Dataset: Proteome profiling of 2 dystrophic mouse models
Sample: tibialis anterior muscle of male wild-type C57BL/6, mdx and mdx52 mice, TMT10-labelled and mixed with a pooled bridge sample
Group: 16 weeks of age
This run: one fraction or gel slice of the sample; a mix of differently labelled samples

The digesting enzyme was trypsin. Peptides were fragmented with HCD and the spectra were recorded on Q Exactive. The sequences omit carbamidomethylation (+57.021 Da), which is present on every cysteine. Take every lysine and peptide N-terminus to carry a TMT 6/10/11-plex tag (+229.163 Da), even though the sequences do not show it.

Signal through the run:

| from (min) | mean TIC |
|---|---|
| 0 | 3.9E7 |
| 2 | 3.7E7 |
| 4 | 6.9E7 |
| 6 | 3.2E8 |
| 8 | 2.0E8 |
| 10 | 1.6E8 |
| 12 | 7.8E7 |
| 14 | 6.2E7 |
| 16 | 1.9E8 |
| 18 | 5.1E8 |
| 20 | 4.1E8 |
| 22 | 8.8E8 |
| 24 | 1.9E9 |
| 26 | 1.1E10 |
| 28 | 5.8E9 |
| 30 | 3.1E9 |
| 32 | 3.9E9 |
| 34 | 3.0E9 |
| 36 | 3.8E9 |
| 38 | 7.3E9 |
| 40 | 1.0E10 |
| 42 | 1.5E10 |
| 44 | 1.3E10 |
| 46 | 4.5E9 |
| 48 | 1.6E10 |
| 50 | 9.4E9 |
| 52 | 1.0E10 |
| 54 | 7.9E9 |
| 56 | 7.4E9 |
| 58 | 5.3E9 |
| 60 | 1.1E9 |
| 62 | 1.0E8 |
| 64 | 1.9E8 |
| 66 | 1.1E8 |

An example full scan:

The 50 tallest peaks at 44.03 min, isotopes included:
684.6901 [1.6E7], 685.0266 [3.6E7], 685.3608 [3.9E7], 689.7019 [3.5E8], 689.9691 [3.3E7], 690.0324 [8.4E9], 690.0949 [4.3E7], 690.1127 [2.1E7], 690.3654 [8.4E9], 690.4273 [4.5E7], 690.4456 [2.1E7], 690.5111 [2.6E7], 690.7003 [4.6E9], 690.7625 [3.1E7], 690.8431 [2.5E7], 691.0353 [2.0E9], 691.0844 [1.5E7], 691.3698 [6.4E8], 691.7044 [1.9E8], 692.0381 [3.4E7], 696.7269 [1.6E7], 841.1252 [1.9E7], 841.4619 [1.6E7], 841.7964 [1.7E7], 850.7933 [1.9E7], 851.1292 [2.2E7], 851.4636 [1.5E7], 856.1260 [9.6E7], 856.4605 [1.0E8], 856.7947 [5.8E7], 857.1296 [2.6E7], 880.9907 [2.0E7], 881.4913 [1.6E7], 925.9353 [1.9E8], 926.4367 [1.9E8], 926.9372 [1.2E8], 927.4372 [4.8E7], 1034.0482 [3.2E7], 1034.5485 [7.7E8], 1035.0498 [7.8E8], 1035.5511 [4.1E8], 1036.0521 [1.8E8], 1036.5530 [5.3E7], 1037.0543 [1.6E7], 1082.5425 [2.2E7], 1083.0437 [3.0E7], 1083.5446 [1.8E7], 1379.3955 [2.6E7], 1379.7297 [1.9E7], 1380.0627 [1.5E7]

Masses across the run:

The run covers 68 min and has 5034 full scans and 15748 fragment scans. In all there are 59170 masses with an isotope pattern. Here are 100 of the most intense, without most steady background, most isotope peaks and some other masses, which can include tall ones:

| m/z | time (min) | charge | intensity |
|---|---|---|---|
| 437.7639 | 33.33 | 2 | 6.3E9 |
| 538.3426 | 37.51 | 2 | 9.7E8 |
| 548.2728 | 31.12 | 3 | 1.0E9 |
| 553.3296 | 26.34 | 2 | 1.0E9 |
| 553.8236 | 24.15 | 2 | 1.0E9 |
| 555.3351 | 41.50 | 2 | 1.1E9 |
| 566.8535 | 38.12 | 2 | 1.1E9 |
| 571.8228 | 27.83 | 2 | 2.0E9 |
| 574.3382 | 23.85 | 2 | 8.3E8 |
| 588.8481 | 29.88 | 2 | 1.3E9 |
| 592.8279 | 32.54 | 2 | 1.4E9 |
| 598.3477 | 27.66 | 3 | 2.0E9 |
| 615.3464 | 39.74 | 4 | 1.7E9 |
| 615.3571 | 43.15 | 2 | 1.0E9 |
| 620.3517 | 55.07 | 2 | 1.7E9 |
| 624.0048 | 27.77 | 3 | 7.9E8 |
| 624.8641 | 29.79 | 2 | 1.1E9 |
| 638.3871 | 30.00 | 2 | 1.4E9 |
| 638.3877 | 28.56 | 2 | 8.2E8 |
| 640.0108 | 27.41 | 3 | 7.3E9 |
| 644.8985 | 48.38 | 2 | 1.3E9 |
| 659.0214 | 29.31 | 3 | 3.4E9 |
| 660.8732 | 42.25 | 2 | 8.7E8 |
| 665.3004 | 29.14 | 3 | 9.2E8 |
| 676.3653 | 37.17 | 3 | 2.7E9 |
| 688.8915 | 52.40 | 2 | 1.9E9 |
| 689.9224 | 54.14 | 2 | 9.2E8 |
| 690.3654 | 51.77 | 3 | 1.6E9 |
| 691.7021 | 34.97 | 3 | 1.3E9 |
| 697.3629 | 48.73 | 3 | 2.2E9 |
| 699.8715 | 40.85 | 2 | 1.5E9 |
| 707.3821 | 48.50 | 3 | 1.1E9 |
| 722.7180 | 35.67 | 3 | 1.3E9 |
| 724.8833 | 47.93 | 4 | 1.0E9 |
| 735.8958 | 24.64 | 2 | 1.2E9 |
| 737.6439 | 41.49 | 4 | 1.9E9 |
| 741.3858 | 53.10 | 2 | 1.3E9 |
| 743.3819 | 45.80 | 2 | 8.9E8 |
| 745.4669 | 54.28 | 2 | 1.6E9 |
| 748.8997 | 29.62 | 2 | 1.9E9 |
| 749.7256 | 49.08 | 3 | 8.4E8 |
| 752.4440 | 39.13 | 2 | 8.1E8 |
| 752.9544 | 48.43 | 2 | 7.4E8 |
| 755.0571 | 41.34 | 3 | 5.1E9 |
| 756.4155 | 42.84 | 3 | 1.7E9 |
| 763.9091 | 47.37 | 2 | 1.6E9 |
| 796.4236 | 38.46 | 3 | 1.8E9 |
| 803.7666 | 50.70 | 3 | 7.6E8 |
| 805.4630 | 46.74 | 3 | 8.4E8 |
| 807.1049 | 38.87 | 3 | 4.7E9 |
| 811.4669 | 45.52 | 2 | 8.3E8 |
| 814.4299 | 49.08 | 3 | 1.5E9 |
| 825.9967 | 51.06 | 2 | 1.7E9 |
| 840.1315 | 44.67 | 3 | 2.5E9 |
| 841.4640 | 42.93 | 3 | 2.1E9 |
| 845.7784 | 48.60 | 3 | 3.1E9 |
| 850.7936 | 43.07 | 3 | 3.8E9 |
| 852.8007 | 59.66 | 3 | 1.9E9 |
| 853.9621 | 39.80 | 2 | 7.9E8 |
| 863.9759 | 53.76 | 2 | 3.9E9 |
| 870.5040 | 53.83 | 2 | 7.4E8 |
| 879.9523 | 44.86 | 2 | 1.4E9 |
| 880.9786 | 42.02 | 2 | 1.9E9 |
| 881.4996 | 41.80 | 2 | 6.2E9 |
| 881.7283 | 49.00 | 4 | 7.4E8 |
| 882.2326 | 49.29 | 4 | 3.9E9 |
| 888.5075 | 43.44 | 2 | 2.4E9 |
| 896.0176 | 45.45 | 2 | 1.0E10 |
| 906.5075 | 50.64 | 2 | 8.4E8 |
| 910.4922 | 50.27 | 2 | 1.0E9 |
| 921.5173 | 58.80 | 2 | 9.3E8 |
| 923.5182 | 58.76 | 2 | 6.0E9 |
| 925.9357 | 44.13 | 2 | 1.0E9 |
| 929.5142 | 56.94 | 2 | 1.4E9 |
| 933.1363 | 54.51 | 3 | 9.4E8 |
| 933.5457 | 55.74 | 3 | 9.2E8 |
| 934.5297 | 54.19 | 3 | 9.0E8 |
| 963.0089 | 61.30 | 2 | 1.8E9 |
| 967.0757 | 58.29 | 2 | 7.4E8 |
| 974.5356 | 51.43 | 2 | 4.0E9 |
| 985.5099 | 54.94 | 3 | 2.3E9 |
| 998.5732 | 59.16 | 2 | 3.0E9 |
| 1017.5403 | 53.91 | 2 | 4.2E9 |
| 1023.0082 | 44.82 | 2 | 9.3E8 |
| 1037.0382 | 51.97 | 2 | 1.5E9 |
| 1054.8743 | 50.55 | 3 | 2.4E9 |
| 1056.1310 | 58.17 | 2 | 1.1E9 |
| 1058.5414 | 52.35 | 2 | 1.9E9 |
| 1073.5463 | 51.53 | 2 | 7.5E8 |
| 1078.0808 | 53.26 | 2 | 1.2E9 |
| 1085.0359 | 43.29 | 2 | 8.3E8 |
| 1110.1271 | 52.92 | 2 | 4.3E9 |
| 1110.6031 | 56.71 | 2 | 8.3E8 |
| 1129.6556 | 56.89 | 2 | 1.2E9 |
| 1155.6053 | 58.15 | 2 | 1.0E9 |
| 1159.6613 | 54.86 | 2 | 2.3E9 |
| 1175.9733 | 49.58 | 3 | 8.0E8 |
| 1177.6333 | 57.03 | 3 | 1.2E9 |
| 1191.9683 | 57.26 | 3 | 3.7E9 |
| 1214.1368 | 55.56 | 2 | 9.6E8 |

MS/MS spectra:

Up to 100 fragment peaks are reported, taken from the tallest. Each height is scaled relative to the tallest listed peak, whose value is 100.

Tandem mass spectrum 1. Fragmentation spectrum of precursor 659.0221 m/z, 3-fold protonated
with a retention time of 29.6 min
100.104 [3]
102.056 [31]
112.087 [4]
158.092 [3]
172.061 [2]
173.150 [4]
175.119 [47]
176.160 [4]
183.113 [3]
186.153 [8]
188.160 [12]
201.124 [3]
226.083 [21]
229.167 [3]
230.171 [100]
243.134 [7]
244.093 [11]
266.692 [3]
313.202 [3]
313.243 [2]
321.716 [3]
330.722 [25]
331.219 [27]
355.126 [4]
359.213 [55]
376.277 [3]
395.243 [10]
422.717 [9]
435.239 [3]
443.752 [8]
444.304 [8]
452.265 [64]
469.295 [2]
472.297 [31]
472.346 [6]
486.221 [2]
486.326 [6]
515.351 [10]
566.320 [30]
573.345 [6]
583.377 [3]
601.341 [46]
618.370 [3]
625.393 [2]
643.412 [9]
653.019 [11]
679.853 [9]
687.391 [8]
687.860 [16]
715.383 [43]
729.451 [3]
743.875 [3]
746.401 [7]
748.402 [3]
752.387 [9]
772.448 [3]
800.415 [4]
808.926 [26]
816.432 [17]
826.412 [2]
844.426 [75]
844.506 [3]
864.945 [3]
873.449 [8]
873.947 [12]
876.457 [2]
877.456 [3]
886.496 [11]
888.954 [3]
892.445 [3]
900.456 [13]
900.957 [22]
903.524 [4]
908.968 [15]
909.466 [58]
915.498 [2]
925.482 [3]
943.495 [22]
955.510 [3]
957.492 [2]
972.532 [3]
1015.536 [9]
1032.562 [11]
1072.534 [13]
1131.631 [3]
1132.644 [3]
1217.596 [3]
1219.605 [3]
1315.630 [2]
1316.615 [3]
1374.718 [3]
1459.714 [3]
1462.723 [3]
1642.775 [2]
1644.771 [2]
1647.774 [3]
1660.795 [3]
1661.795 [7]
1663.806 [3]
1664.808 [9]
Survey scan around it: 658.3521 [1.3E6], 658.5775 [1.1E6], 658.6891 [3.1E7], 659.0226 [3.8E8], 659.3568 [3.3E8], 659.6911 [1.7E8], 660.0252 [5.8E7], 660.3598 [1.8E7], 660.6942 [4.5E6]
Matches:
#1 ELENEVENEQKR, probability 99%
Protein: Myosin-4 (Myh4, Q5SX39)
Ion assignments: 102.056 E immonium, 112.087 R-NH3 immonium, 158.092 y1-NH3, 175.119 y1, 226.083 internal EN-H2O, 230.171 intact tag, 243.134 internal LE, 244.093 internal EN, 266.692 y2++, 330.722 y3++, 331.219 a1, 359.213 b1, 395.243 y4++, 443.752 y5-NH3++, 444.304 a2, 452.265 y5++, 472.297 b2, 486.221 internal LENE, 486.326 internal QK, 515.351 y2-NH3, 566.320 y7++, 573.345 a3, 601.341 b3, 643.412 y3-NH3, 653.019 precursor-H2O+++, 687.391 a4, 687.860 y9++, 715.383 b4, 743.875 y10-NH3++, 752.387 y10++, 772.448 y4-NH3, 800.415 y11-NH3++, 808.926 y11++, 816.432 a5, 826.412 b5-H2O, 844.426 b5, 886.496 y5-NH3, 903.524 y5, 915.498 a6, 925.482 b6-H2O, 943.495 b6, 1015.536 y6-NH3, 1032.562 y6, 1072.534 b7, 1131.631 y7, 1132.644 y7 isotope, 1315.630 b9, 1374.718 y9

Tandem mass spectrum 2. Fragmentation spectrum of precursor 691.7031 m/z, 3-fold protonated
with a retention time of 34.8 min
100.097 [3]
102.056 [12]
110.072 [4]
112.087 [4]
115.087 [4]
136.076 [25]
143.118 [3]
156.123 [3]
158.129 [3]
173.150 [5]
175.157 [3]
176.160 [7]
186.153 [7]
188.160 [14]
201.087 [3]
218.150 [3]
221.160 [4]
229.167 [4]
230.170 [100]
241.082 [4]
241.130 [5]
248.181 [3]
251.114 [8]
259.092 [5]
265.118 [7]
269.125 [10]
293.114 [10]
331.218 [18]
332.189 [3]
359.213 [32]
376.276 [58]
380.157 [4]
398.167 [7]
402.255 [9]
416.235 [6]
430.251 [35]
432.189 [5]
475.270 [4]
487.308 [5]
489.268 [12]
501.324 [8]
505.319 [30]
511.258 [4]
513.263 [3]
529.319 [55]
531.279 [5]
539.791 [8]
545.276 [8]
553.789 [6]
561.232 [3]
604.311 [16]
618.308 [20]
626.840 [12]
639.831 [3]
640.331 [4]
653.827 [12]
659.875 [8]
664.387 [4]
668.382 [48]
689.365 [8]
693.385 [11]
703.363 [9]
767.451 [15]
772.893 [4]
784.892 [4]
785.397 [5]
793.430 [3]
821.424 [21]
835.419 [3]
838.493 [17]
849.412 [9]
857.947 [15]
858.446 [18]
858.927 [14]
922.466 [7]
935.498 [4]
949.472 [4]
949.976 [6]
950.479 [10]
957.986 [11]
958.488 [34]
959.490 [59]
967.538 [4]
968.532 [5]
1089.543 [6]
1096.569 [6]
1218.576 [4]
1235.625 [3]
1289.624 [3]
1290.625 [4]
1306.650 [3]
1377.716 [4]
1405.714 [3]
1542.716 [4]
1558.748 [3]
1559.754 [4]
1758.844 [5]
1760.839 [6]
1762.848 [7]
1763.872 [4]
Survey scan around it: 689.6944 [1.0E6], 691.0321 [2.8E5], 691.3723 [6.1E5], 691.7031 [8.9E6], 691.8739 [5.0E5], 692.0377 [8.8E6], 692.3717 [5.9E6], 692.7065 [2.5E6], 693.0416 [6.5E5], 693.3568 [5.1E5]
Matches:
#1 EAVYEREEAVYEK, probability 99%
Protein: Titin (Ttn, A2ASS6)
Ion assignments: 102.056 E immonium, 112.087 R-NH3 immonium, 136.076 Y immonium, 201.087 internal EA, 230.170 intact tag, 241.082 internal EE-H2O, 259.092 internal EE, 265.118 internal YE-CO, 293.114 internal YE, 331.218 a1, 359.213 b1, 376.276 y1, 402.255 a2, 430.251 b2, 487.308 y2-H2O, 489.268 b6++, 501.324 a3, 505.319 y2, 529.319 b3, 539.791 y7-H2O++, 545.276 b7-NH3++, 553.789 b7++, 618.308 b8++, 626.840 y8++, 653.827 b9++, 668.382 y3, 703.363 b10++, 767.451 y4, 772.893 y10++, 784.892 b11++, 785.397 b11++ isotope, 793.430 a5, 821.424 b5, 838.493 y5, 849.412 b12++, 857.947 y12++, 858.446 y12++ isotope, 967.538 y6, 1089.543 b7-NH3, 1096.569 y7, 1218.576 b8-NH3, 1289.624 b9-NH3, 1290.625 b9-NH3 isotope, 1306.650 b9, 1377.716 a10, 1405.714 b10

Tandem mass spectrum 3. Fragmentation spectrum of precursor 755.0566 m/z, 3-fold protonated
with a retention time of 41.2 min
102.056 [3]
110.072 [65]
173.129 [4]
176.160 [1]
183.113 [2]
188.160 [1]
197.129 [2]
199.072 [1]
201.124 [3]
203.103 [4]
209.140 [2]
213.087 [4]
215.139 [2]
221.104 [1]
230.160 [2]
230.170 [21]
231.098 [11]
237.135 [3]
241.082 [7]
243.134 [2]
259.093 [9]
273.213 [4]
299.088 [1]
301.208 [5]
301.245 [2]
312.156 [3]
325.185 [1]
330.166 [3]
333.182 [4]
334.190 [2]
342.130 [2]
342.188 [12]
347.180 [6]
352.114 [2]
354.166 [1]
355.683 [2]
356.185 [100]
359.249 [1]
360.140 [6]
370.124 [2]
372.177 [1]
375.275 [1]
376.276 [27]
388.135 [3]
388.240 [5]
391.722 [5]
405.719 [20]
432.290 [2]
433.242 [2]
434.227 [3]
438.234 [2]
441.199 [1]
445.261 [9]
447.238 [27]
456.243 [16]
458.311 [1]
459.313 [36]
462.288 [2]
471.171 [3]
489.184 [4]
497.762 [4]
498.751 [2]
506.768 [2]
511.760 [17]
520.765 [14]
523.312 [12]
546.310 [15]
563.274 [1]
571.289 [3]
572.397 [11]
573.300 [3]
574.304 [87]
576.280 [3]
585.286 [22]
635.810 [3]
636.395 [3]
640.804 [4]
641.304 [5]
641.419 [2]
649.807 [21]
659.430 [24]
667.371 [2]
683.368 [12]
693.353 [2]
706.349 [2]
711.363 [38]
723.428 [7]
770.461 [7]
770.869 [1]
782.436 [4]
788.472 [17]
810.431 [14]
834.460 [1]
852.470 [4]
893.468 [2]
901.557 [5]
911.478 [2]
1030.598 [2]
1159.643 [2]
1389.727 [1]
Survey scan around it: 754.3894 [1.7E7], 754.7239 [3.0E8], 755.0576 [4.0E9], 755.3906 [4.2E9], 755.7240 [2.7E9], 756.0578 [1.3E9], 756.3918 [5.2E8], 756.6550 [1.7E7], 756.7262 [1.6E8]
Matches:
#1 ASGEHVTEEEIESLM(+15.99)K, probability 99%
Protein: Troponin C, skeletal muscle (Tnnc2, P20801)
Ion assignments: 102.056 E immonium, 110.072 H immonium, 173.129 internal VT-CO, 183.113 internal VT-H2O, 201.124 internal VT, 203.103 internal TE-CO, 209.140 internal HV-CO, 213.087 internal TE-H2O, 215.139 internal EI-CO, 230.170 intact tag, 231.098 internal TE, 237.135 internal HV, 241.082 internal EE-H2O, 243.134 internal EI, 259.093 internal EE, 273.213 a1, 301.208 b1, 312.156 internal VTE-H2O, 330.166 internal VTE, 342.130 internal TEE-H2O, 347.180 b5-H2O++, 354.166 internal EEI-H2O, 356.185 b5++, 359.249 y1-NH3, 360.140 internal TEE, 370.124 internal EEE-H2O, 372.177 internal EEI, 376.276 y1, 388.135 internal EEE, 388.240 b2, 405.719 b6++, 445.261 b3, 447.238 b7-H2O++, 456.243 b7++, 459.313 y2-CH4SO, 489.184 internal TEEE, 511.760 b8-H2O++, 520.765 b8++, 523.312 y2, 546.310 a4, 572.397 y3-CH4SO, 574.304 b4, 576.280 b9-H2O++, 585.286 b9++, 636.395 y3, 640.804 b10-H2O++, 641.304 b10-H2O++ isotope, 649.807 b10++, 659.430 y4-CH4SO, 683.368 a5, 693.353 b5-H2O, 706.349 b11++, 711.363 b5, 723.428 y4, 770.869 b12++, 782.436 a6, 788.472 y5-CH4SO, 810.431 b6, 834.460 y5-H2O, 852.470 y5, 893.468 b7-H2O, 901.557 y6-CH4SO, 911.478 b7, 1030.598 y7-CH4SO, 1159.643 y8-CH4SO, 1389.727 y10-CH4SO

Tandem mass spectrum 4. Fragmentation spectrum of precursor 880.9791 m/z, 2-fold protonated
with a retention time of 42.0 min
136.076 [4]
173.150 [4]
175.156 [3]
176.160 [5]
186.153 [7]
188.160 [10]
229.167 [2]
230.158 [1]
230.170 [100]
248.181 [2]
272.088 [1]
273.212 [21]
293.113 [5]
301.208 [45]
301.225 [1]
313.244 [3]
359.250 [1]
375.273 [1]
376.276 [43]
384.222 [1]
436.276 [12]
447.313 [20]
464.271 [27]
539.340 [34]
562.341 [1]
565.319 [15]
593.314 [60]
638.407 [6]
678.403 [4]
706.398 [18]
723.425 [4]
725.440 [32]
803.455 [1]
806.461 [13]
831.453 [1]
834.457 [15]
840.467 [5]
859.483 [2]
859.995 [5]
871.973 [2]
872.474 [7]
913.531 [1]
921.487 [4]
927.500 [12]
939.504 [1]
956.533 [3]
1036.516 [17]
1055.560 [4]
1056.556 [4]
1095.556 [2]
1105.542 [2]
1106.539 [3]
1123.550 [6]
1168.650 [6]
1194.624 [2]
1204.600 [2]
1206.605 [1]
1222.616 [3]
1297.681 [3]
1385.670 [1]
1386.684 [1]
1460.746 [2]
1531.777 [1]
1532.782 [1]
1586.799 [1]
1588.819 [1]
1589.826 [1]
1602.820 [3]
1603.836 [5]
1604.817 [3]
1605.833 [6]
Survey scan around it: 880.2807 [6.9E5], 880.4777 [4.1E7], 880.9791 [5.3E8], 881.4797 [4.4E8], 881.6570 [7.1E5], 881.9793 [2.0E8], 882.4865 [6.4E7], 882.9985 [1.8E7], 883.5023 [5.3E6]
Matches:
#1 AYELQSDSVYK, probability 99%
Protein: Nebulin (Neb, A0A571BF58)
Ion assignments: 136.076 Y immonium, 230.170 intact tag, 273.212 a1, 293.113 internal YE, 301.208 b1, 359.250 y1-NH3, 376.276 y1, 436.276 a2, 464.271 b2, 539.340 y2, 565.319 a3, 593.314 b3, 638.407 y3, 678.403 a4, 706.398 b4, 725.440 y4, 806.461 a5, 834.457 b5, 840.467 y5, 871.973 precursor-H2O++, 921.487 b6, 927.500 y6, 1036.516 b7, 1055.560 y7, 1056.556 y7 isotope, 1095.556 a8, 1105.542 b8-H2O, 1123.550 b8, 1168.650 y8, 1194.624 a9, 1204.600 b9-H2O, 1222.616 b9, 1297.681 y9, 1385.670 b10, 1386.684 b10 isotope, 1460.746 y10

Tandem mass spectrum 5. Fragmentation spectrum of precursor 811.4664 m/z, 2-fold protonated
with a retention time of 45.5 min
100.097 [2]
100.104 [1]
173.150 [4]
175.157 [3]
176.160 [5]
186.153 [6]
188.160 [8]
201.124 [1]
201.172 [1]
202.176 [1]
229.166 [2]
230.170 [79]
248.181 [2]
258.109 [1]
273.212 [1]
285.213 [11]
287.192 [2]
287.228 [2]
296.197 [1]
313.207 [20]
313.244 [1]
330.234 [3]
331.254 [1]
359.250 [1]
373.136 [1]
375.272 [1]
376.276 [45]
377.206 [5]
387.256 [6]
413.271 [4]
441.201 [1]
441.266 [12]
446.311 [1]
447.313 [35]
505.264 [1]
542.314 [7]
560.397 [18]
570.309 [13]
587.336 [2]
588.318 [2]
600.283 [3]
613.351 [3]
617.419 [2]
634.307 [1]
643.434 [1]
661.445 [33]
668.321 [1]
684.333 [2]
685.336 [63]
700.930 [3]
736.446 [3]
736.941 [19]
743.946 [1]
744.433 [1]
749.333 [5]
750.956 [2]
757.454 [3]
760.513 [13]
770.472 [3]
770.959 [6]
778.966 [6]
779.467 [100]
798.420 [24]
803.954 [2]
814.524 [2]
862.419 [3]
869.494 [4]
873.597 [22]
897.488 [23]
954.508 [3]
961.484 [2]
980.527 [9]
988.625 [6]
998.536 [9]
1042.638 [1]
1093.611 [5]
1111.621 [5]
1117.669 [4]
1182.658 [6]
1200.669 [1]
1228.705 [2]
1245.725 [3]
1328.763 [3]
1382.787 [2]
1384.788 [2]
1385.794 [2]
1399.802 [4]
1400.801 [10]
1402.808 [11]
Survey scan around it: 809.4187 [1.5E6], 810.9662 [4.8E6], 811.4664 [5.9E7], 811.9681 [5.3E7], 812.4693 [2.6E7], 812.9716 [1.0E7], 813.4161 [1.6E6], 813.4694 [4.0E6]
Matches:
#1 M(+15.99)QEDLVTLAK, probability 99%
Protein: Voltage-dependent calcium channel subunit alpha-2/delta-1 (Cacna2d1, O08532)
Ion assignments: 230.170 intact tag, 359.250 y1-NH3, 373.136 internal QED, 376.276 y1, 377.206 b1, 441.266 b2-CH4SO, 447.313 y2, 505.264 b2, 560.397 y3, 570.309 b3-CH4SO, 634.307 b3, 643.434 y4-H2O, 661.445 y4, 685.336 b4-CH4SO, 749.333 b4, 760.513 y5, 779.467 precursor-CH4SO++, 798.420 b5-CH4SO, 862.419 b5, 873.597 y6, 897.488 b6-CH4SO, 961.484 b6, 988.625 y7, 998.536 b7-CH4SO, 1111.621 b8-CH4SO, 1117.669 y8, 1182.658 b9-CH4SO, 1228.705 y9-NH3, 1245.725 y9

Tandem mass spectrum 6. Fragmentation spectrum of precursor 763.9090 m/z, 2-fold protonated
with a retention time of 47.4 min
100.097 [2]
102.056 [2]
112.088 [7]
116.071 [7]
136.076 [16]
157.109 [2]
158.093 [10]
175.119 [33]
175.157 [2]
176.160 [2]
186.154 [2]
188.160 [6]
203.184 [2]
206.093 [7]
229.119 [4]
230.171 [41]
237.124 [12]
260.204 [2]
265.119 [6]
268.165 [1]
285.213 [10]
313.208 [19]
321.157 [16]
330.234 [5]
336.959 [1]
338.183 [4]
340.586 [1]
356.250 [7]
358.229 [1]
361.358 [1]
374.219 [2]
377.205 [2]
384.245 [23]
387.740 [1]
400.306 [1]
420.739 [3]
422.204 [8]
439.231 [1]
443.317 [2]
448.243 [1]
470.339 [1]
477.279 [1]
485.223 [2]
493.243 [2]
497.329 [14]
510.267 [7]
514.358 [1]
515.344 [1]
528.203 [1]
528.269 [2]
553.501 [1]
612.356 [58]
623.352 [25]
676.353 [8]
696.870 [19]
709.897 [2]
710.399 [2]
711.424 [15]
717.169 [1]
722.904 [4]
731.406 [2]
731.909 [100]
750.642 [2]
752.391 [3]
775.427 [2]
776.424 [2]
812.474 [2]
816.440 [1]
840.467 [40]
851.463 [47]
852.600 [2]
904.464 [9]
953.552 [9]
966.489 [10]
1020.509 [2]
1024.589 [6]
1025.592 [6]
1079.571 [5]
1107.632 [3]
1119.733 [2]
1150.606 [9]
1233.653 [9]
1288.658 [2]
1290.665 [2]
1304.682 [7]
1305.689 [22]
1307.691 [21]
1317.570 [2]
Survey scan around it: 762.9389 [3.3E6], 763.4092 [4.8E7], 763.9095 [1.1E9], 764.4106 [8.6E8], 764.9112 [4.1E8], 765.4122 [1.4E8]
Matches:
#1 M(+15.99)ALDVEIATYR, probability 99%
Protein: Desmin (Des, P31001)
Ion assignments: 102.056 E immonium, 112.088 R-NH3 immonium, 136.076 Y immonium, 157.109 y1-H2O, 158.093 y1-NH3, 175.119 y1, 230.171 intact tag, 321.157 y2-NH3, 338.183 y2, 377.205 b1, 384.245 b2-CH4SO, 422.204 y3-NH3, 439.231 y3, 448.243 b2, 493.243 y4-NH3, 497.329 b3-CH4SO, 510.267 y4, 612.356 b4-CH4SO, 623.352 y5, 676.353 b4, 711.424 b5-CH4SO, 731.909 precursor-CH4SO++, 752.391 y6, 775.427 b5, 840.467 b6-CH4SO, 851.463 y7, 904.464 b6, 953.552 b7-CH4SO, 966.489 y8, 1024.589 b8-CH4SO, 1025.592 b8-CH4SO isotope, 1079.571 y9, 1150.606 y10

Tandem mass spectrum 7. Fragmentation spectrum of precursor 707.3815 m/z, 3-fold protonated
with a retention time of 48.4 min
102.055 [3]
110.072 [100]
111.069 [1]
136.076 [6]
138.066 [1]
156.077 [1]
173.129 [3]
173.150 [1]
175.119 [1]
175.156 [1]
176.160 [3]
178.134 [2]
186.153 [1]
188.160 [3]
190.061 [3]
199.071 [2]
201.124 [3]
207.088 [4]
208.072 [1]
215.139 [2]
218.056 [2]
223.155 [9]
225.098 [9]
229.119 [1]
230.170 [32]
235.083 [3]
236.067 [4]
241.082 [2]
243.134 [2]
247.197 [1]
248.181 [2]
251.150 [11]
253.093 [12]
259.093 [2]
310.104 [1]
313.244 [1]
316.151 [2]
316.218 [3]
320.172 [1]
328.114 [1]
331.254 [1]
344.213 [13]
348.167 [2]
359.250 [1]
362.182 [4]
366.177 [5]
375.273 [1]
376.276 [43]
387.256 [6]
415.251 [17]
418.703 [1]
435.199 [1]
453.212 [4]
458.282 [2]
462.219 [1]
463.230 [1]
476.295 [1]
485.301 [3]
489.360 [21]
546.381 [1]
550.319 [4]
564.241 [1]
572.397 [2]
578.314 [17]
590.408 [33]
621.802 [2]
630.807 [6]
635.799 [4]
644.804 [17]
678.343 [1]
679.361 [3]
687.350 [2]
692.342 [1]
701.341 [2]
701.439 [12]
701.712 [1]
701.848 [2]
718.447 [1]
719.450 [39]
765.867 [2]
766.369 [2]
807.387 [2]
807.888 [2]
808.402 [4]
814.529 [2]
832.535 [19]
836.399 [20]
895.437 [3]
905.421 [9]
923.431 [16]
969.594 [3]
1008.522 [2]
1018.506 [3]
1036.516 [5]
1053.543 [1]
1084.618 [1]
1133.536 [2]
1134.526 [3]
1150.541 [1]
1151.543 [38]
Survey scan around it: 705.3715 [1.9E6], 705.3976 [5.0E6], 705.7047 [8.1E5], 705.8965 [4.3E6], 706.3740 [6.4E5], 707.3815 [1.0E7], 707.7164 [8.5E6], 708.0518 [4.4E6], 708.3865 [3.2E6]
Matches:
#1 NAYEESLDHLETLK, probability 99%
Protein: Myosin-1 (Myh1, Q5SX40)
Ion assignments: 102.055 E immonium, 110.072 H immonium, 136.076 Y immonium, 173.129 internal SL-CO, 201.124 internal SL, 215.139 internal TL, 223.155 internal HL-CO, 225.098 internal DH-CO, 229.119 internal LD, 230.170 intact tag, 241.082 internal EE-H2O, 243.134 internal LE, 251.150 internal HL, 253.093 internal DH, 259.093 internal EE, 316.151 internal SLD, 316.218 a1, 344.213 b1, 359.250 y1-NH3, 366.177 internal LDH, 376.276 y1, 387.256 a2, 415.251 b2, 453.212 internal SLDH, 476.295 y6-H2O++, 485.301 y6++, 489.360 y2, 550.319 a3, 572.397 y3-H2O, 578.314 b3, 590.408 y3, 635.799 b9-H2O++, 644.804 b9++, 692.342 b10-H2O++, 701.341 b10++, 701.439 y4-H2O, 701.712 precursor-NH3+++, 701.848 b10++ isotope, 719.450 y4, 765.867 b11++, 766.369 b11++ isotope, 807.387 b12-H2O++, 807.888 b12-H2O++ isotope, 808.402 a5, 814.529 y5-H2O, 832.535 y5, 836.399 b5, 895.437 a6, 905.421 b6-H2O, 923.431 b6, 969.594 y6, 1008.522 a7, 1018.506 b7-H2O, 1036.516 b7, 1084.618 y7, 1133.536 b8-H2O, 1134.526 b8-NH3, 1151.543 b8

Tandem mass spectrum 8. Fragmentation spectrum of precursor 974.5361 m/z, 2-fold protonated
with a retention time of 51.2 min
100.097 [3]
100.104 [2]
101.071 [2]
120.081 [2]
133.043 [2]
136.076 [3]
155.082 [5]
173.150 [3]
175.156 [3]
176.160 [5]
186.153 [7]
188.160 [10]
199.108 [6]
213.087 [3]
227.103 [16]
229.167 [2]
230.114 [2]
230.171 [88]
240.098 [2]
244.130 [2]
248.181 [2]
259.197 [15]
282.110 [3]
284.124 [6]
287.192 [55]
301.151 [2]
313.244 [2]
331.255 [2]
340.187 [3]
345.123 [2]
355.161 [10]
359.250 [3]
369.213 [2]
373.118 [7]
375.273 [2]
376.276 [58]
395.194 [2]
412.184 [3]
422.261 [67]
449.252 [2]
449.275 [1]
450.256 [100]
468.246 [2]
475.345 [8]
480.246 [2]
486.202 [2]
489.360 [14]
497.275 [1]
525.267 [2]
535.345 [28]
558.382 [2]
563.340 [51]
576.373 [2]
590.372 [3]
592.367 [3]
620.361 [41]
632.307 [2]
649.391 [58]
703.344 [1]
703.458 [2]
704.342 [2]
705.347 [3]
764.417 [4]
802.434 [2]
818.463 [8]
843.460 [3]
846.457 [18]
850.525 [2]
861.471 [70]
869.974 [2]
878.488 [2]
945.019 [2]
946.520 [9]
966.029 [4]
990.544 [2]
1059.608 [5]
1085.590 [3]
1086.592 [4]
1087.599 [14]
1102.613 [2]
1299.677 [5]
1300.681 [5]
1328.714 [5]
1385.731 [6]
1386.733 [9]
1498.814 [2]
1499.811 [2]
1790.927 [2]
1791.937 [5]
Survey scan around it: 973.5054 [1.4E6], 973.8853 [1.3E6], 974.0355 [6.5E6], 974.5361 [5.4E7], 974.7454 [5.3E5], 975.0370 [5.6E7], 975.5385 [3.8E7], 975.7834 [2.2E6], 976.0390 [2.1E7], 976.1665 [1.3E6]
Matches:
#1 GYLGPEQLPDCLK, probability 99%
Protein: Malate dehydrogenase, mitochondrial (Mdh2, P08249)
Ion assignments: 101.071 Q immonium, 133.043 C(cam) immonium, 136.076 Y immonium, 155.082 internal GP, 199.108 internal PE-CO, 213.087 internal PD, 227.103 internal PE, 230.171 intact tag, 259.197 a1, 284.124 internal GPE, 287.192 b1, 355.161 internal PEQ, 359.250 y1-NH3, 373.118 internal PDC, 376.276 y1, 412.184 internal GPEQ, 422.261 a2, 450.256 b2, 468.246 internal PEQL, 486.202 internal LPDC, 489.360 y2, 535.345 a3, 563.340 b3, 592.367 a4, 620.361 b4, 649.391 y3, 764.417 y4, 818.463 a6, 843.460 y5-H2O, 846.457 b6, 861.471 y5, 966.029 precursor-NH3++, 1059.608 a8, 1085.590 y7-NH3, 1086.592 y7-NH3 isotope, 1087.599 b8, 1102.613 y7, 1299.677 b10, 1300.681 b10 isotope, 1328.714 y9, 1385.731 y10, 1386.733 y10 isotope, 1498.814 y11, 1499.811 y11 isotope

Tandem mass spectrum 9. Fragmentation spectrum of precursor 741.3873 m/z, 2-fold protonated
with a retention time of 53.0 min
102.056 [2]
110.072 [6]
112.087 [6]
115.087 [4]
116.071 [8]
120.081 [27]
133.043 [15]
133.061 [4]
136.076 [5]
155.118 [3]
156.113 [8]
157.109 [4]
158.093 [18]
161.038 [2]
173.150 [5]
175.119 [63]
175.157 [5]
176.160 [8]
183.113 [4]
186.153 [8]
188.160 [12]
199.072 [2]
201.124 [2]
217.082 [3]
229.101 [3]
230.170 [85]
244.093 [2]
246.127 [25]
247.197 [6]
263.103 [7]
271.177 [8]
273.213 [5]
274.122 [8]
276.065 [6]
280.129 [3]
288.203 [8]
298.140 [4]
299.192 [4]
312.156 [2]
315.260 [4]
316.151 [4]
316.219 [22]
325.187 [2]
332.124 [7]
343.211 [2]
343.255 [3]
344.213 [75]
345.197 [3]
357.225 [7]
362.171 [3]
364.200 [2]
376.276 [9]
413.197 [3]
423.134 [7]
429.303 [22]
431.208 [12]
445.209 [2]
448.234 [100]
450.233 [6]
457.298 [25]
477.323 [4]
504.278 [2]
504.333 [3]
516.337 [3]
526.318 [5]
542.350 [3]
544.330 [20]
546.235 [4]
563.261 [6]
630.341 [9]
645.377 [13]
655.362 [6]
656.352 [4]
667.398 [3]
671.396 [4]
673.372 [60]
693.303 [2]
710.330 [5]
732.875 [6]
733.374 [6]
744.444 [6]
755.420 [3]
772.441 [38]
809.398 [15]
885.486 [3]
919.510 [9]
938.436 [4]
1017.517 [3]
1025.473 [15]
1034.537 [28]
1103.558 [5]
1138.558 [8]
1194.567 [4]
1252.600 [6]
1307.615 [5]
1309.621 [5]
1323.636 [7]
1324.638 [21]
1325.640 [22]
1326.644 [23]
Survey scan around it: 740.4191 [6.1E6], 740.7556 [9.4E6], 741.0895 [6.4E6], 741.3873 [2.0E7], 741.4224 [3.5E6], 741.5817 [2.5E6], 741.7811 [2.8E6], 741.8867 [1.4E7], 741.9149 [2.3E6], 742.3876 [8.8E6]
Matches:
#1 NLSEVFDCIR, probability 99%
Protein: Kelch-like protein 41 (Klhl41, A2AUC9)
Ion assignments: 102.056 E immonium, 112.087 R-NH3 immonium, 120.081 F immonium, 133.043 C(cam) immonium, 157.109 y1-H2O, 158.093 y1-NH3, 175.119 y1, 183.113 internal LS-H2O, 199.072 internal SE-H2O, 201.124 internal LS, 217.082 internal SE, 230.170 intact tag, 246.127 internal CI-CO, 263.103 internal FD, 271.177 y2-NH3, 274.122 internal CI, 276.065 internal DC, 288.203 y2, 298.140 internal SEV-H2O, 316.151 internal SEV, 316.219 a1, 344.213 b1, 362.171 internal VFD, 423.134 internal FDC, 429.303 a2, 431.208 y3-NH3, 448.234 y3, 457.298 b2, 516.337 a3, 526.318 b3-H2O, 544.330 b3, 546.235 y4-NH3, 563.261 y4, 645.377 a4, 655.362 b4-H2O, 656.352 b4-NH3, 673.372 b4, 693.303 y5-NH3, 710.330 y5, 732.875 precursor-NH3++, 733.374 precursor-NH3++ isotope, 744.444 a5, 755.420 b5-NH3, 772.441 b5, 809.398 y6, 919.510 b6, 938.436 y7, 1017.517 b7-NH3, 1025.473 y8, 1034.537 b7, 1138.558 y9, 1194.567 b8

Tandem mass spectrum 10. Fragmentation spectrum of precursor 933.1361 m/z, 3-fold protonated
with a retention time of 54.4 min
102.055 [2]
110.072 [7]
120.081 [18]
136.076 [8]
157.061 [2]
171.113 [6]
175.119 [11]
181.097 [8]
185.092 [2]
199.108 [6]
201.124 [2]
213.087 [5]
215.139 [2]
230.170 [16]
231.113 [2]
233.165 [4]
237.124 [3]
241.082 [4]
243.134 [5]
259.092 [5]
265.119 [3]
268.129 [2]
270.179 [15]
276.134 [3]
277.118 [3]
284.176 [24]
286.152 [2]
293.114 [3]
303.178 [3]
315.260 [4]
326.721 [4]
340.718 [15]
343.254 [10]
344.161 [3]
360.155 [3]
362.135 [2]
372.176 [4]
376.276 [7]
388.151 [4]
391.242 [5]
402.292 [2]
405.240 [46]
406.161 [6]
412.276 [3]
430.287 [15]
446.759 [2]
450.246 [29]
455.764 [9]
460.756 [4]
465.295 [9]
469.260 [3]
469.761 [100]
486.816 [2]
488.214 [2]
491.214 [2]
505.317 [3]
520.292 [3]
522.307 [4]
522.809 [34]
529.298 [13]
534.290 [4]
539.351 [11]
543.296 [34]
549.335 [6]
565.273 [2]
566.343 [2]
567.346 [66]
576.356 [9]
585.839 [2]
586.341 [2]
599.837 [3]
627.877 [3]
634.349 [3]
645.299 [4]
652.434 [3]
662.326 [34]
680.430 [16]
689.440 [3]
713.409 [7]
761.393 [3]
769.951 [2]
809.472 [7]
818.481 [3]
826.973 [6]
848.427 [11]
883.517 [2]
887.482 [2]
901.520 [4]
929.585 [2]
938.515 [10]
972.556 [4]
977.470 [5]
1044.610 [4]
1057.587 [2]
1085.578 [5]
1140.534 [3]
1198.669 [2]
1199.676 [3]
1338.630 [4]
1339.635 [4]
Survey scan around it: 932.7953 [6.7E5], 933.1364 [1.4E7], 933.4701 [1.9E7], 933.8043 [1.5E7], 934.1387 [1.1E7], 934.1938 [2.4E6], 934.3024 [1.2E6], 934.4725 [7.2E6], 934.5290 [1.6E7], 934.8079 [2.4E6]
Matches:
#1 LSHIEEFISSSPTYESVPDFQR, probability 99%
Protein: AMP deaminase 1 (Ampd1, Q3V1D3)
Ion assignments: 102.055 E immonium, 110.072 H immonium, 120.081 F immonium, 136.076 Y immonium, 171.113 internal PT-CO, 175.119 y1, 181.097 internal PT-H2O, 185.092 internal SP, 199.108 internal PT, 201.124 internal IS, 213.087 internal PD, 215.139 internal IE-CO, 230.170 intact tag, 237.124 internal TY-CO, 241.082 internal EE-H2O, 243.134 internal IE, 259.092 internal EE, 265.119 internal TY, 276.134 internal FQ, 277.118 internal EF, 284.176 b3++, 286.152 y2-NH3, 293.114 internal YE, 303.178 y2, 315.260 a1, 340.718 b4++, 343.254 b1, 360.155 internal PDF, 372.176 internal IEE, 388.151 internal EEF-H2O, 402.292 a2, 405.240 b5++, 406.161 internal EEF, 412.276 b2-H2O, 430.287 b2, 450.246 y3, 460.756 b6-H2O++, 469.761 b6++, 488.214 internal PDFQ, 491.214 internal PTYE, 534.290 b7-H2O++, 539.351 a3, 543.296 b7++, 549.335 b3-H2O, 565.273 y4, 567.346 b3, 599.837 b8++, 634.349 b9-H2O++, 645.299 y5-NH3, 652.434 a4, 662.326 y5, 680.430 b4, 761.393 y6, 809.472 b5, 848.427 y7, 938.515 b6, 977.470 y8, 1057.587 a7, 1085.578 b7, 1140.534 y9, 1198.669 b8, 1199.676 b8 isotope, 1338.630 y11, 1339.635 y11 isotope

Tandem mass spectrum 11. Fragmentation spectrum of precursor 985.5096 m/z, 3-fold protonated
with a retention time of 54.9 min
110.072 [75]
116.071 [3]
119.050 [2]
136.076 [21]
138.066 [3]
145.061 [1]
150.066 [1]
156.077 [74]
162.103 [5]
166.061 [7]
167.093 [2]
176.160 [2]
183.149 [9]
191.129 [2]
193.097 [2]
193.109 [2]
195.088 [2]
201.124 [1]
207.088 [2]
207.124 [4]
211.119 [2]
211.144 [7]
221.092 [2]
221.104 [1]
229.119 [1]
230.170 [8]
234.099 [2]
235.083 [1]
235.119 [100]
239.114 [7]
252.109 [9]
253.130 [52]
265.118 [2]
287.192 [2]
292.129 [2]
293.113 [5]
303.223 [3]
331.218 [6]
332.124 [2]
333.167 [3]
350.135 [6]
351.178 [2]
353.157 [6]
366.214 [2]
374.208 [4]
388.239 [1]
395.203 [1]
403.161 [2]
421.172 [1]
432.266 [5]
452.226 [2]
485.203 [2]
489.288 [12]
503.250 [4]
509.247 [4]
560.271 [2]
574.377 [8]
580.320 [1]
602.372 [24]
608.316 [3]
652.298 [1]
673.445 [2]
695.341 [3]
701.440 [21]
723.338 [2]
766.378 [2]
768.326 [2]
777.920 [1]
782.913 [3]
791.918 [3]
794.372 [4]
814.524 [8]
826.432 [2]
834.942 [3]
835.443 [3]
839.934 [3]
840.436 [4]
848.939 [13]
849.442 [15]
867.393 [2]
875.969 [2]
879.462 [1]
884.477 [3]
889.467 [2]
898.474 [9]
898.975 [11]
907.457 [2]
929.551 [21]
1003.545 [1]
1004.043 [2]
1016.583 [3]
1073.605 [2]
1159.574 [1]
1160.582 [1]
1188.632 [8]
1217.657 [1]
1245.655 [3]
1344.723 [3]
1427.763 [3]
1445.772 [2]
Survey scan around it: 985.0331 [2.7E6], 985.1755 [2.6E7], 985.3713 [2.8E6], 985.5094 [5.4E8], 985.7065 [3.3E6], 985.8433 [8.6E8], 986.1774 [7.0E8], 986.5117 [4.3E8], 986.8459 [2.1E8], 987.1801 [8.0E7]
Matches:
#1 TTGIVLDSGDGVTHNVPIYEGYALPH, probability 99%
Protein: Actin, alpha skeletal muscle (Acta1, P68134) (or a close relative)
Ion assignments: 110.072 H immonium, 136.076 Y immonium, 138.066 y1-H2O, 145.061 internal SG, 156.077 y1, 183.149 internal PI-CO, 193.097 internal GY-CO, 201.124 internal VT, 211.119 internal TH-CO, 211.144 internal PI, 221.092 internal GY, 221.104 internal TH-H2O, 229.119 internal LD, 230.170 intact tag, 235.119 y2-H2O, 239.114 internal TH, 252.109 internal HN, 253.130 y2, 265.118 internal YE-CO, 292.129 internal GYA, 293.113 internal YE, 303.223 a1, 331.218 b1, 332.124 internal YEG-H2O, 350.135 internal YEG, 351.178 internal HNV, 353.157 internal THN, 366.214 y3, 374.208 internal PIY, 395.203 internal GVTH, 421.172 internal EGYA, 432.266 b2, 452.226 internal VTHN, 489.288 b3, 503.250 internal PIYE, 560.271 internal PIYEG, 574.377 a4, 602.372 b4, 673.445 a5, 701.440 b5, 723.338 internal PIYEGY, 782.913 b14-H2O++, 791.918 b14++, 814.524 b6, 839.934 b15-H2O++, 840.436 b15-H2O++ isotope, 848.939 b15++, 849.442 b15++ isotope, 889.467 b16-H2O++, 898.474 b16++, 898.975 b16++ isotope, 929.551 b7, 1003.545 b18++, 1004.043 b18++ isotope, 1016.583 b8, 1073.605 b9, 1159.574 y10, 1160.582 y10 isotope, 1188.632 b10, 1217.657 a11, 1245.655 b11, 1344.723 b12, 1427.763 b13-H2O, 1445.772 b13

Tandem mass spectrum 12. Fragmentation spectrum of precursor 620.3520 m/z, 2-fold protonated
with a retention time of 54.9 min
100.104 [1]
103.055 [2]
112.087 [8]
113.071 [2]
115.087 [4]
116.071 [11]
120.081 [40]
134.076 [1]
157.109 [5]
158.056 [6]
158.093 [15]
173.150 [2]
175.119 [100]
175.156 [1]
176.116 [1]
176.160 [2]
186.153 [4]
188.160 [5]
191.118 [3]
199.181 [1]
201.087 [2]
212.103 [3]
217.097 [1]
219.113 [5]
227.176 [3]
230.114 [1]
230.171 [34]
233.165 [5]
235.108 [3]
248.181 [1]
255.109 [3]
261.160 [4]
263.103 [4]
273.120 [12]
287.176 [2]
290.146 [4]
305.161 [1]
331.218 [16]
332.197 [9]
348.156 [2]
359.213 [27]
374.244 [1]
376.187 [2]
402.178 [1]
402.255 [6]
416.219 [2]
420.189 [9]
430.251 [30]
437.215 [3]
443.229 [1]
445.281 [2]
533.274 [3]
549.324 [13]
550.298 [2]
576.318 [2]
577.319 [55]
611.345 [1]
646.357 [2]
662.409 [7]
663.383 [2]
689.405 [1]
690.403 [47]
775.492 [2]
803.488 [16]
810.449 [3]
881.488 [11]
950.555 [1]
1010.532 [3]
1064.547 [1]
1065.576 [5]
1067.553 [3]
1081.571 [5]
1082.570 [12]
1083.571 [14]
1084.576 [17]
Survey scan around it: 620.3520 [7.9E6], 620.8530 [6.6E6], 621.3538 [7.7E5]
Matches:
#1 EAFLLFDR, probability 99%
Protein: Myosin light chain 1/3, skeletal muscle isoform (Myl1, P05977) (or a close relative)
Ion assignments: 112.087 R-NH3 immonium, 120.081 F immonium, 157.109 y1-H2O, 158.093 y1-NH3, 175.119 y1, 191.118 internal AF-CO, 199.181 internal LL-CO, 219.113 internal AF, 227.176 internal LL, 230.171 intact tag, 233.165 internal FL-CO, 235.108 internal FD-CO, 261.160 internal FL, 263.103 internal FD, 273.120 y2-NH3, 290.146 y2, 331.218 a1, 332.197 y5++, 359.213 b1, 374.244 internal FLL, 376.187 internal LFD, 402.255 a2, 420.189 y3-NH3, 430.251 b2, 437.215 y3, 445.281 internal AFLL, 533.274 y4-NH3, 549.324 a3, 550.298 y4, 577.319 b3, 611.345 precursor-H2O++, 646.357 y5-NH3, 662.409 a4, 663.383 y5, 690.403 b4, 775.492 a5, 803.488 b5, 810.449 y6, 881.488 y7, 950.555 b6, 1065.576 b7

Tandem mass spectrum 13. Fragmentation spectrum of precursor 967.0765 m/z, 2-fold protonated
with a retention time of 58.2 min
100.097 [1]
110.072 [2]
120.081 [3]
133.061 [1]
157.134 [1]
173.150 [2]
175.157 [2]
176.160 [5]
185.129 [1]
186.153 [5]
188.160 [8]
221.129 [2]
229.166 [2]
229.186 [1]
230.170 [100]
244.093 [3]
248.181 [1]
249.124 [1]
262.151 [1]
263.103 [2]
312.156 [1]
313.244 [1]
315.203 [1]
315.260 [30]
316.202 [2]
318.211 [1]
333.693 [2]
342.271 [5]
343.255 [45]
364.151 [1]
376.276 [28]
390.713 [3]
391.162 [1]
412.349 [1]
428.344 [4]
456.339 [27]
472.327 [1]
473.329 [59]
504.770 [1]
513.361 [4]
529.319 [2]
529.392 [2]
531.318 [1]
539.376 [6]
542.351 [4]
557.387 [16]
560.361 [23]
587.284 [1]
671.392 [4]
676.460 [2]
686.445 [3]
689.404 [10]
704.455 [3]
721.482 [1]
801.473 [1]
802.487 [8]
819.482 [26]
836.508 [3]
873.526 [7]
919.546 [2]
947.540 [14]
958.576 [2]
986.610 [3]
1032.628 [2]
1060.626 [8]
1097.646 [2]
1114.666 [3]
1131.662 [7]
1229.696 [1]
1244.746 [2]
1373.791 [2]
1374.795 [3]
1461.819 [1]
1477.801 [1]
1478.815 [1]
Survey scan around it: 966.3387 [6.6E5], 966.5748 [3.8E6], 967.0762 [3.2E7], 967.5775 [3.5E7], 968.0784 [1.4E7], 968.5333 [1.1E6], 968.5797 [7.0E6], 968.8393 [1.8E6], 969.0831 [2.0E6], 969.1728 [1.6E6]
Matches:
#1 ILTFDQLALESPK, probability 99%
Protein: Large ribosomal subunit protein eL18 (Rpl18, P35980)
Ion assignments: 120.081 F immonium, 157.134 internal LA-CO, 185.129 internal LA, 221.129 internal TF-CO, 230.170 intact tag, 244.093 internal DQ, 249.124 internal TF, 263.103 internal FD, 315.260 a1, 343.255 b1, 364.151 internal TFD, 376.276 y1, 391.162 internal FDQ, 428.344 a2, 456.339 b2, 473.329 y2, 529.392 a3, 539.376 b3-H2O, 542.351 y3-H2O, 557.387 b3, 560.361 y3, 671.392 y4-H2O, 676.460 a4, 686.445 b4-H2O, 689.404 y4, 704.455 b4, 801.473 b5-H2O, 802.487 y5, 819.482 b5, 873.526 y6, 919.546 a6, 947.540 b6, 986.610 y7, 1032.628 a7, 1060.626 b7, 1097.646 y8-NH3, 1114.666 y8, 1131.662 b8, 1229.696 y9, 1244.746 b9, 1373.791 b10, 1374.795 b10 isotope, 1477.801 y11, 1478.815 y11 isotope

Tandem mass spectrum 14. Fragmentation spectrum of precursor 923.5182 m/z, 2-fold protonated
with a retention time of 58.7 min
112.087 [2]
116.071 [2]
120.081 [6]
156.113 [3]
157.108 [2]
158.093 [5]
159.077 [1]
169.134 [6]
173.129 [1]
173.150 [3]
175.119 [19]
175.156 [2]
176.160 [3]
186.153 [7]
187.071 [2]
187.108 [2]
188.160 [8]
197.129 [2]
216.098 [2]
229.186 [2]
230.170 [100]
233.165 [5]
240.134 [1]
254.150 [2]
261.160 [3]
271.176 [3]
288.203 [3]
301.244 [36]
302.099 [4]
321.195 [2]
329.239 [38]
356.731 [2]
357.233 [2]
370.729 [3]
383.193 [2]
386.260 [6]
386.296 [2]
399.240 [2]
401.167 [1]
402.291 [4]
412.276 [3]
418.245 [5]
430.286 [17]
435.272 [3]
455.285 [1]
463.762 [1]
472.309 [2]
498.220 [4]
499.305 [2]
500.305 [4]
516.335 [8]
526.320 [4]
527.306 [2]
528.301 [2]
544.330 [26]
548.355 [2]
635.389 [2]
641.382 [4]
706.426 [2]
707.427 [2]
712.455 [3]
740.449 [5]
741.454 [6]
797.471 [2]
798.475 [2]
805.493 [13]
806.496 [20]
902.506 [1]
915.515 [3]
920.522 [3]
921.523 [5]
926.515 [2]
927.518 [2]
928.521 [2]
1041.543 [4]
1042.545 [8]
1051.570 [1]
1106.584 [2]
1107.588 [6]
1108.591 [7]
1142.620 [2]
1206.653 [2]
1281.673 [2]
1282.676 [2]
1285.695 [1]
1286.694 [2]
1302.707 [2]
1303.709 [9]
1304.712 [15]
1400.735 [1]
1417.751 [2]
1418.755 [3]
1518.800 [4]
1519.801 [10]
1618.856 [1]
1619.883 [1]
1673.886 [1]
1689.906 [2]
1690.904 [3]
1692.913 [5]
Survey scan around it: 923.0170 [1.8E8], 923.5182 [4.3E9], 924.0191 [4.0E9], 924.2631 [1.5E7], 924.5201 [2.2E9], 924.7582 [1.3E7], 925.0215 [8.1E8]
Matches:
#1 VTNPVGEDVASIFLR, probability 99%
Protein: Myosin-binding protein C, fast-type (Mybpc2, Q5XKE0)
Ion assignments: 112.087 R-NH3 immonium, 120.081 F immonium, 157.108 y1-H2O, 158.093 y1-NH3, 159.077 internal AS, 169.134 internal PV-CO, 175.119 y1, 187.071 internal GE, 197.129 internal PV, 216.098 internal TN, 230.170 intact tag, 233.165 internal IF-CO, 254.150 internal PVG, 261.160 internal IF, 271.176 y2-NH3, 288.203 y2, 301.244 a1, 302.099 internal GED, 329.239 b1, 383.193 internal PVGE, 401.167 internal VGED, 402.291 a2, 412.276 b2-H2O, 418.245 y3-NH3, 430.286 b2, 435.272 y3, 498.220 internal PVGED, 516.335 a3, 526.320 b3-H2O, 527.306 b3-NH3, 544.330 b3, 548.355 y4, 635.389 y5, 641.382 b4, 706.426 y6, 712.455 a5, 740.449 b5, 797.471 b6, 805.493 y7, 902.506 y8-H2O, 920.522 y8, 926.515 b7, 1041.543 b8, 1106.584 y10, 1302.707 y12

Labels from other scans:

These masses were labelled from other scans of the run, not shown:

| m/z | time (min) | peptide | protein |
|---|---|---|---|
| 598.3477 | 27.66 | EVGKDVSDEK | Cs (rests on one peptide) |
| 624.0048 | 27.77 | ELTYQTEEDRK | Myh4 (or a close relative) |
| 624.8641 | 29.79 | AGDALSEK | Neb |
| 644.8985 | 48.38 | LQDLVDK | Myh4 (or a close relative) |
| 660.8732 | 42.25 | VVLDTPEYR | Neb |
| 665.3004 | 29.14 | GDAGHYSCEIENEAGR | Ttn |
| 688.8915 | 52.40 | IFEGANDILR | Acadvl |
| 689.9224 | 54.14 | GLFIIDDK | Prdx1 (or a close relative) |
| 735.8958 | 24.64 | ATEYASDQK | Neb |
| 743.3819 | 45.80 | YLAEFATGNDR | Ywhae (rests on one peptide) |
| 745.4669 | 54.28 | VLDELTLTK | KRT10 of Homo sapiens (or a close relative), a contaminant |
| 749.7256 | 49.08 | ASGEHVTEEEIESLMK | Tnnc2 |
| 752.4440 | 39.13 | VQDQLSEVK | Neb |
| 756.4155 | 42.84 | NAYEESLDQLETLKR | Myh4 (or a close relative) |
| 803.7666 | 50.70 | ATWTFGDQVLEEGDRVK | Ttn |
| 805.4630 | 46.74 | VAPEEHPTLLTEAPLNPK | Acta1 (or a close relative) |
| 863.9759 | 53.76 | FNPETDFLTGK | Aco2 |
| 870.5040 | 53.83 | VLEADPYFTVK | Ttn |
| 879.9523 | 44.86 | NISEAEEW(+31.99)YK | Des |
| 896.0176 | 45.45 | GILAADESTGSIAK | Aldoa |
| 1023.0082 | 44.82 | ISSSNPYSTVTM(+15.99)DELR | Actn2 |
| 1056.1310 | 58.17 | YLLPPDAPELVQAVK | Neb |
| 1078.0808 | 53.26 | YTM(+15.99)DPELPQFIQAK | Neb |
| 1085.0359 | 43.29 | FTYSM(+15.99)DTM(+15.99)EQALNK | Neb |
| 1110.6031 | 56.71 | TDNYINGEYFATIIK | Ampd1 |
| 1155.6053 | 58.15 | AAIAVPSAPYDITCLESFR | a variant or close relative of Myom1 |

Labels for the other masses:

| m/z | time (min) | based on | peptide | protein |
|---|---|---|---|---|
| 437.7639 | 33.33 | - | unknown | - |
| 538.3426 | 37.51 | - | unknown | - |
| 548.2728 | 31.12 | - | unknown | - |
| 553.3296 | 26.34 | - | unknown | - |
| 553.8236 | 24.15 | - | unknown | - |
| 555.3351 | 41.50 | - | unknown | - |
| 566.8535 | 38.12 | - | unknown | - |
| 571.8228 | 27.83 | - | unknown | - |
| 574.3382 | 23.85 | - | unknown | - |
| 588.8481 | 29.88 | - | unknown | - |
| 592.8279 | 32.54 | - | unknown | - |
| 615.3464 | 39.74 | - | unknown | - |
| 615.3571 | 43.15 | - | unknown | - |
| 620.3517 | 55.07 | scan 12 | EAFLLFDR | Myl1 (or a close relative) |
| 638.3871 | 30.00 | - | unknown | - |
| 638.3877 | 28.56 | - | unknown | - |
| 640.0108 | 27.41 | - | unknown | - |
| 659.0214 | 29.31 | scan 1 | ELENEVENEQKR | Myh4 |
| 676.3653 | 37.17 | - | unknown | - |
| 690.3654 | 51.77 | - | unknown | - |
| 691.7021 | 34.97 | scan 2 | EAVYEREEAVYEK | Ttn |
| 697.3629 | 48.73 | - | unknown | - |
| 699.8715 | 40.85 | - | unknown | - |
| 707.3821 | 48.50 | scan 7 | NAYEESLDHLETLK | Myh1 |
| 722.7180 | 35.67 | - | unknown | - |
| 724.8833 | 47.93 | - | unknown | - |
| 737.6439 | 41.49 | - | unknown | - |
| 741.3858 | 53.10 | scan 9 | NLSEVFDCIR | Klhl41 |
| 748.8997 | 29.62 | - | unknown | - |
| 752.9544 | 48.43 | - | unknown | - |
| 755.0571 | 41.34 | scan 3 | ASGEHVTEEEIESLM(+15.99)K | Tnnc2 |
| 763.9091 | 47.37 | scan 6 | M(+15.99)ALDVEIATYR | Des |
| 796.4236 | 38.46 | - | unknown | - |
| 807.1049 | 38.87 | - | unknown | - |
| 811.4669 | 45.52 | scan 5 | M(+15.99)QEDLVTLAK | Cacna2d1 |
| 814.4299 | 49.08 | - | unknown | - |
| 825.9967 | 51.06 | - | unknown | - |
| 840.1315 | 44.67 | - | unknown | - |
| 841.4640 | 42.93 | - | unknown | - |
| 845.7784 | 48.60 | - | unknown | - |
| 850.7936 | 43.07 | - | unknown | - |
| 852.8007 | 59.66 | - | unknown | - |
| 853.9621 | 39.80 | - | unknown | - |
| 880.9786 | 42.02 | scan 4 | AYELQSDSVYK | Neb |
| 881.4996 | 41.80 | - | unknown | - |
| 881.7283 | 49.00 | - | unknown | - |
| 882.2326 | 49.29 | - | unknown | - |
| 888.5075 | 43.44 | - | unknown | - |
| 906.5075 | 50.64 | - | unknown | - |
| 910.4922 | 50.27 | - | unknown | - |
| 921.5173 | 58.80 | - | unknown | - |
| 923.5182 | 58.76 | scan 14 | VTNPVGEDVASIFLR | Mybpc2 |
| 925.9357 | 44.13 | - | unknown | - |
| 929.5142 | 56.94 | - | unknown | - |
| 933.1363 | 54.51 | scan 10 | LSHIEEFISSSPTYESVPDFQR | Ampd1 |
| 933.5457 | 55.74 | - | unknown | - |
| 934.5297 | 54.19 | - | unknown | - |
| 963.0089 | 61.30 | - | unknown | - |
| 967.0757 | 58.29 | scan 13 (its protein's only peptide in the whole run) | ILTFDQLALESPK | Rpl18 (rests on one peptide) |
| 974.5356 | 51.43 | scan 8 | GYLGPEQLPDCLK | Mdh2 |
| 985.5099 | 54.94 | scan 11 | TTGIVLDSGDGVTHNVPIYEGYALPH | Acta1 (or a close relative) |
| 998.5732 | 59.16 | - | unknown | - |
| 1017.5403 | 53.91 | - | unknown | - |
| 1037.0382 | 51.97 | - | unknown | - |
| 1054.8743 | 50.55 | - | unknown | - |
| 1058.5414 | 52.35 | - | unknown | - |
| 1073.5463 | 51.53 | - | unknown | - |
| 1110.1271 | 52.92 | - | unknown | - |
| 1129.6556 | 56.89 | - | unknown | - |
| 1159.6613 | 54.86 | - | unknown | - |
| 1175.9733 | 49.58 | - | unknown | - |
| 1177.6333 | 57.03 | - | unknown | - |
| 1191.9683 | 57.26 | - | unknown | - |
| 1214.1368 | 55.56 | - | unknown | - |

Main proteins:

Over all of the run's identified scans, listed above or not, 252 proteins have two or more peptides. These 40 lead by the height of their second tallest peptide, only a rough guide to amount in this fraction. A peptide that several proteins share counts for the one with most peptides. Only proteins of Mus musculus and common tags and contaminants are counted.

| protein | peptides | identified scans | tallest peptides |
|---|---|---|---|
| Myosin-4 (Myh4, Q5SX39) | 101 | 205 | 8.5E9 3.4E9 1.7E9 |
| Desmin (Des, P31001) | 12 | 20 | 1.6E9 1.4E9 1.1E8 |
| Myosin-1 (Myh1, Q5SX40) | 28 | 79 | 6.1E9 1.3E9 1.1E9 |
| Nebulin (Neb, A0A571BF58) | 77 | 111 | 1.9E9 1.2E9 1.2E9 |
| Titin (Ttn, A2ASS6) | 190 | 239 | 1.3E9 9.2E8 7.6E8 |
| Actin, alpha skeletal muscle (Acta1, P68134) | 10 | 20 | 2.3E9 8.4E8 3.9E8 |
| AMP deaminase 1 (Ampd1, Q3V1D3) | 10 | 11 | 9.4E8 8.3E8 9.7E7 |
| Ryanodine receptor 1 (Ryr1, E9PZQ0) | 13 | 17 | 4.3E8 3.7E8 1.1E8 |
| Tropomyosin beta chain (Tpm2, P58774) | 25 | 34 | 6.1E8 3.6E8 3.2E8 |
| NADH-ubiquinone oxidoreductase 75 kDa subunit, mitochondrial (Ndufs1, Q91VD9) | 5 | 11 | 3.8E8 3.3E8 8.5E7 |
| Sarcoplasmic/endoplasmic reticulum calcium ATPase 1 (Atp2a1, Q8R429) | 20 | 27 | 6.0E8 2.4E8 1.1E8 |
| Alpha-actinin-3 (Actn3, O88990) | 17 | 21 | 7.3E8 2.3E8 6.7E7 |
| Beta-enolase (Eno3, P21550) | 10 | 13 | 2.2E8 2.1E8 1.2E8 |
| Myosin regulatory light chain 11 (Myl11, P97457) | 15 | 24 | 7.3E8 2.0E8 1.3E8 |
| Ribonuclease inhibitor (Rnh1, Q91VI7) | 2 | 3 | 2.8E8 1.9E8 |
| Creatine kinase M-type (Ckm, P07310) | 13 | 17 | 5.5E8 1.8E8 9.2E7 |
| Tropomyosin alpha-1 chain (Tpm1, P58771) | 12 | 15 | 3.3E8 1.6E8 1.2E8 |
| Fructose-bisphosphate aldolase A (Aldoa, P05064) | 11 | 21 | 1.0E10 1.5E8 4.2E7 |
| Voltage-dependent calcium channel subunit alpha-2/delta-1 (Cacna2d1, O08532) | 3 | 4 | 8.3E8 1.4E8 1.9E7 |
| Vimentin (Vim, P20152) | 5 | 9 | 5.0E8 1.3E8 7.8E6 |
| Periostin (Postn, Q62009) | 4 | 6 | 2.4E8 1.3E8 1.5E7 |
| Pyruvate kinase PKM (Pkm, P52480) | 9 | 10 | 2.4E8 1.2E8 5.3E7 |
| Myosin-9 (Myh9, Q8VDD5) | 3 | 4 | 2.0E8 1.2E8 2.4E6 |
| Peptidyl-prolyl cis-trans isomerase B (Ppib, P24369) | 2 | 2 | 3.4E8 1.2E8 |
| ATP synthase F(1) complex catalytic subunit beta, mitochondrial (Atp5f1b, P56480) | 6 | 11 | 1.2E9 1.1E8 9.1E7 |
| ATP synthase F(1) complex subunit alpha, mitochondrial (Atp5f1a, Q03265) | 7 | 9 | 1.6E8 1.1E8 1.0E8 |
| Adenylate kinase isoenzyme 1 (Ak1, Q9R0Y5) | 6 | 9 | 1.5E8 1.1E8 9.0E7 |
| NADH dehydrogenase [ubiquinone] flavoprotein 1, mitochondrial (Ndufv1, Q91YT0) | 2 | 6 | 4.5E8 1.1E8 |
| Electron transfer flavoprotein-ubiquinone oxidoreductase, mitochondrial (Etfdh, Q921G7) | 3 | 3 | 4.6E8 1.1E8 2.4E6 |
| Glycogen phosphorylase, muscle form (Pygm, Q9WUB3) | 14 | 15 | 1.1E8 1.0E8 7.2E7 |
| ADP/ATP translocase 1 (Slc25a4, P48962) | 5 | 5 | 1.9E8 1.0E8 2.7E7 |
| Myomesin 2 (Myom2, Q14BI5) | 19 | 25 | 3.3E8 9.3E7 8.7E7 |
| Glycogen debranching enzyme (Agl, F8VPN4) | 9 | 12 | 1.0E8 9.3E7 8.6E7 |
| Cytoplasmic dynein 1 heavy chain 1 (Dync1h1, Q9JHU4) | 5 | 7 | 9.0E7 8.9E7 4.6E7 |
| Aconitate hydratase, mitochondrial (Aco2, Q99KI0) | 8 | 14 | 3.9E9 8.2E7 7.8E7 |
| Histidine--tRNA ligase, cytoplasmic (Hars1, Q61035) | 2 | 3 | 1.4E8 7.9E7 |
| Filamin-C (Flnc, Q8VHX6) | 15 | 15 | 2.5E8 7.7E7 1.5E7 |
| Pyruvate dehydrogenase E1 component subunit alpha, somatic form, mitochondrial (Pdha1, P35486) | 2 | 2 | 2.1E8 7.6E7 |
| Obscurin (Obscn, A2AAJ9) | 8 | 8 | 1.0E8 7.2E7 5.4E7 |
| Myomesin-1 (Myom1, Q62234) | 12 | 14 | 1.0E9 7.0E7 7.0E7 |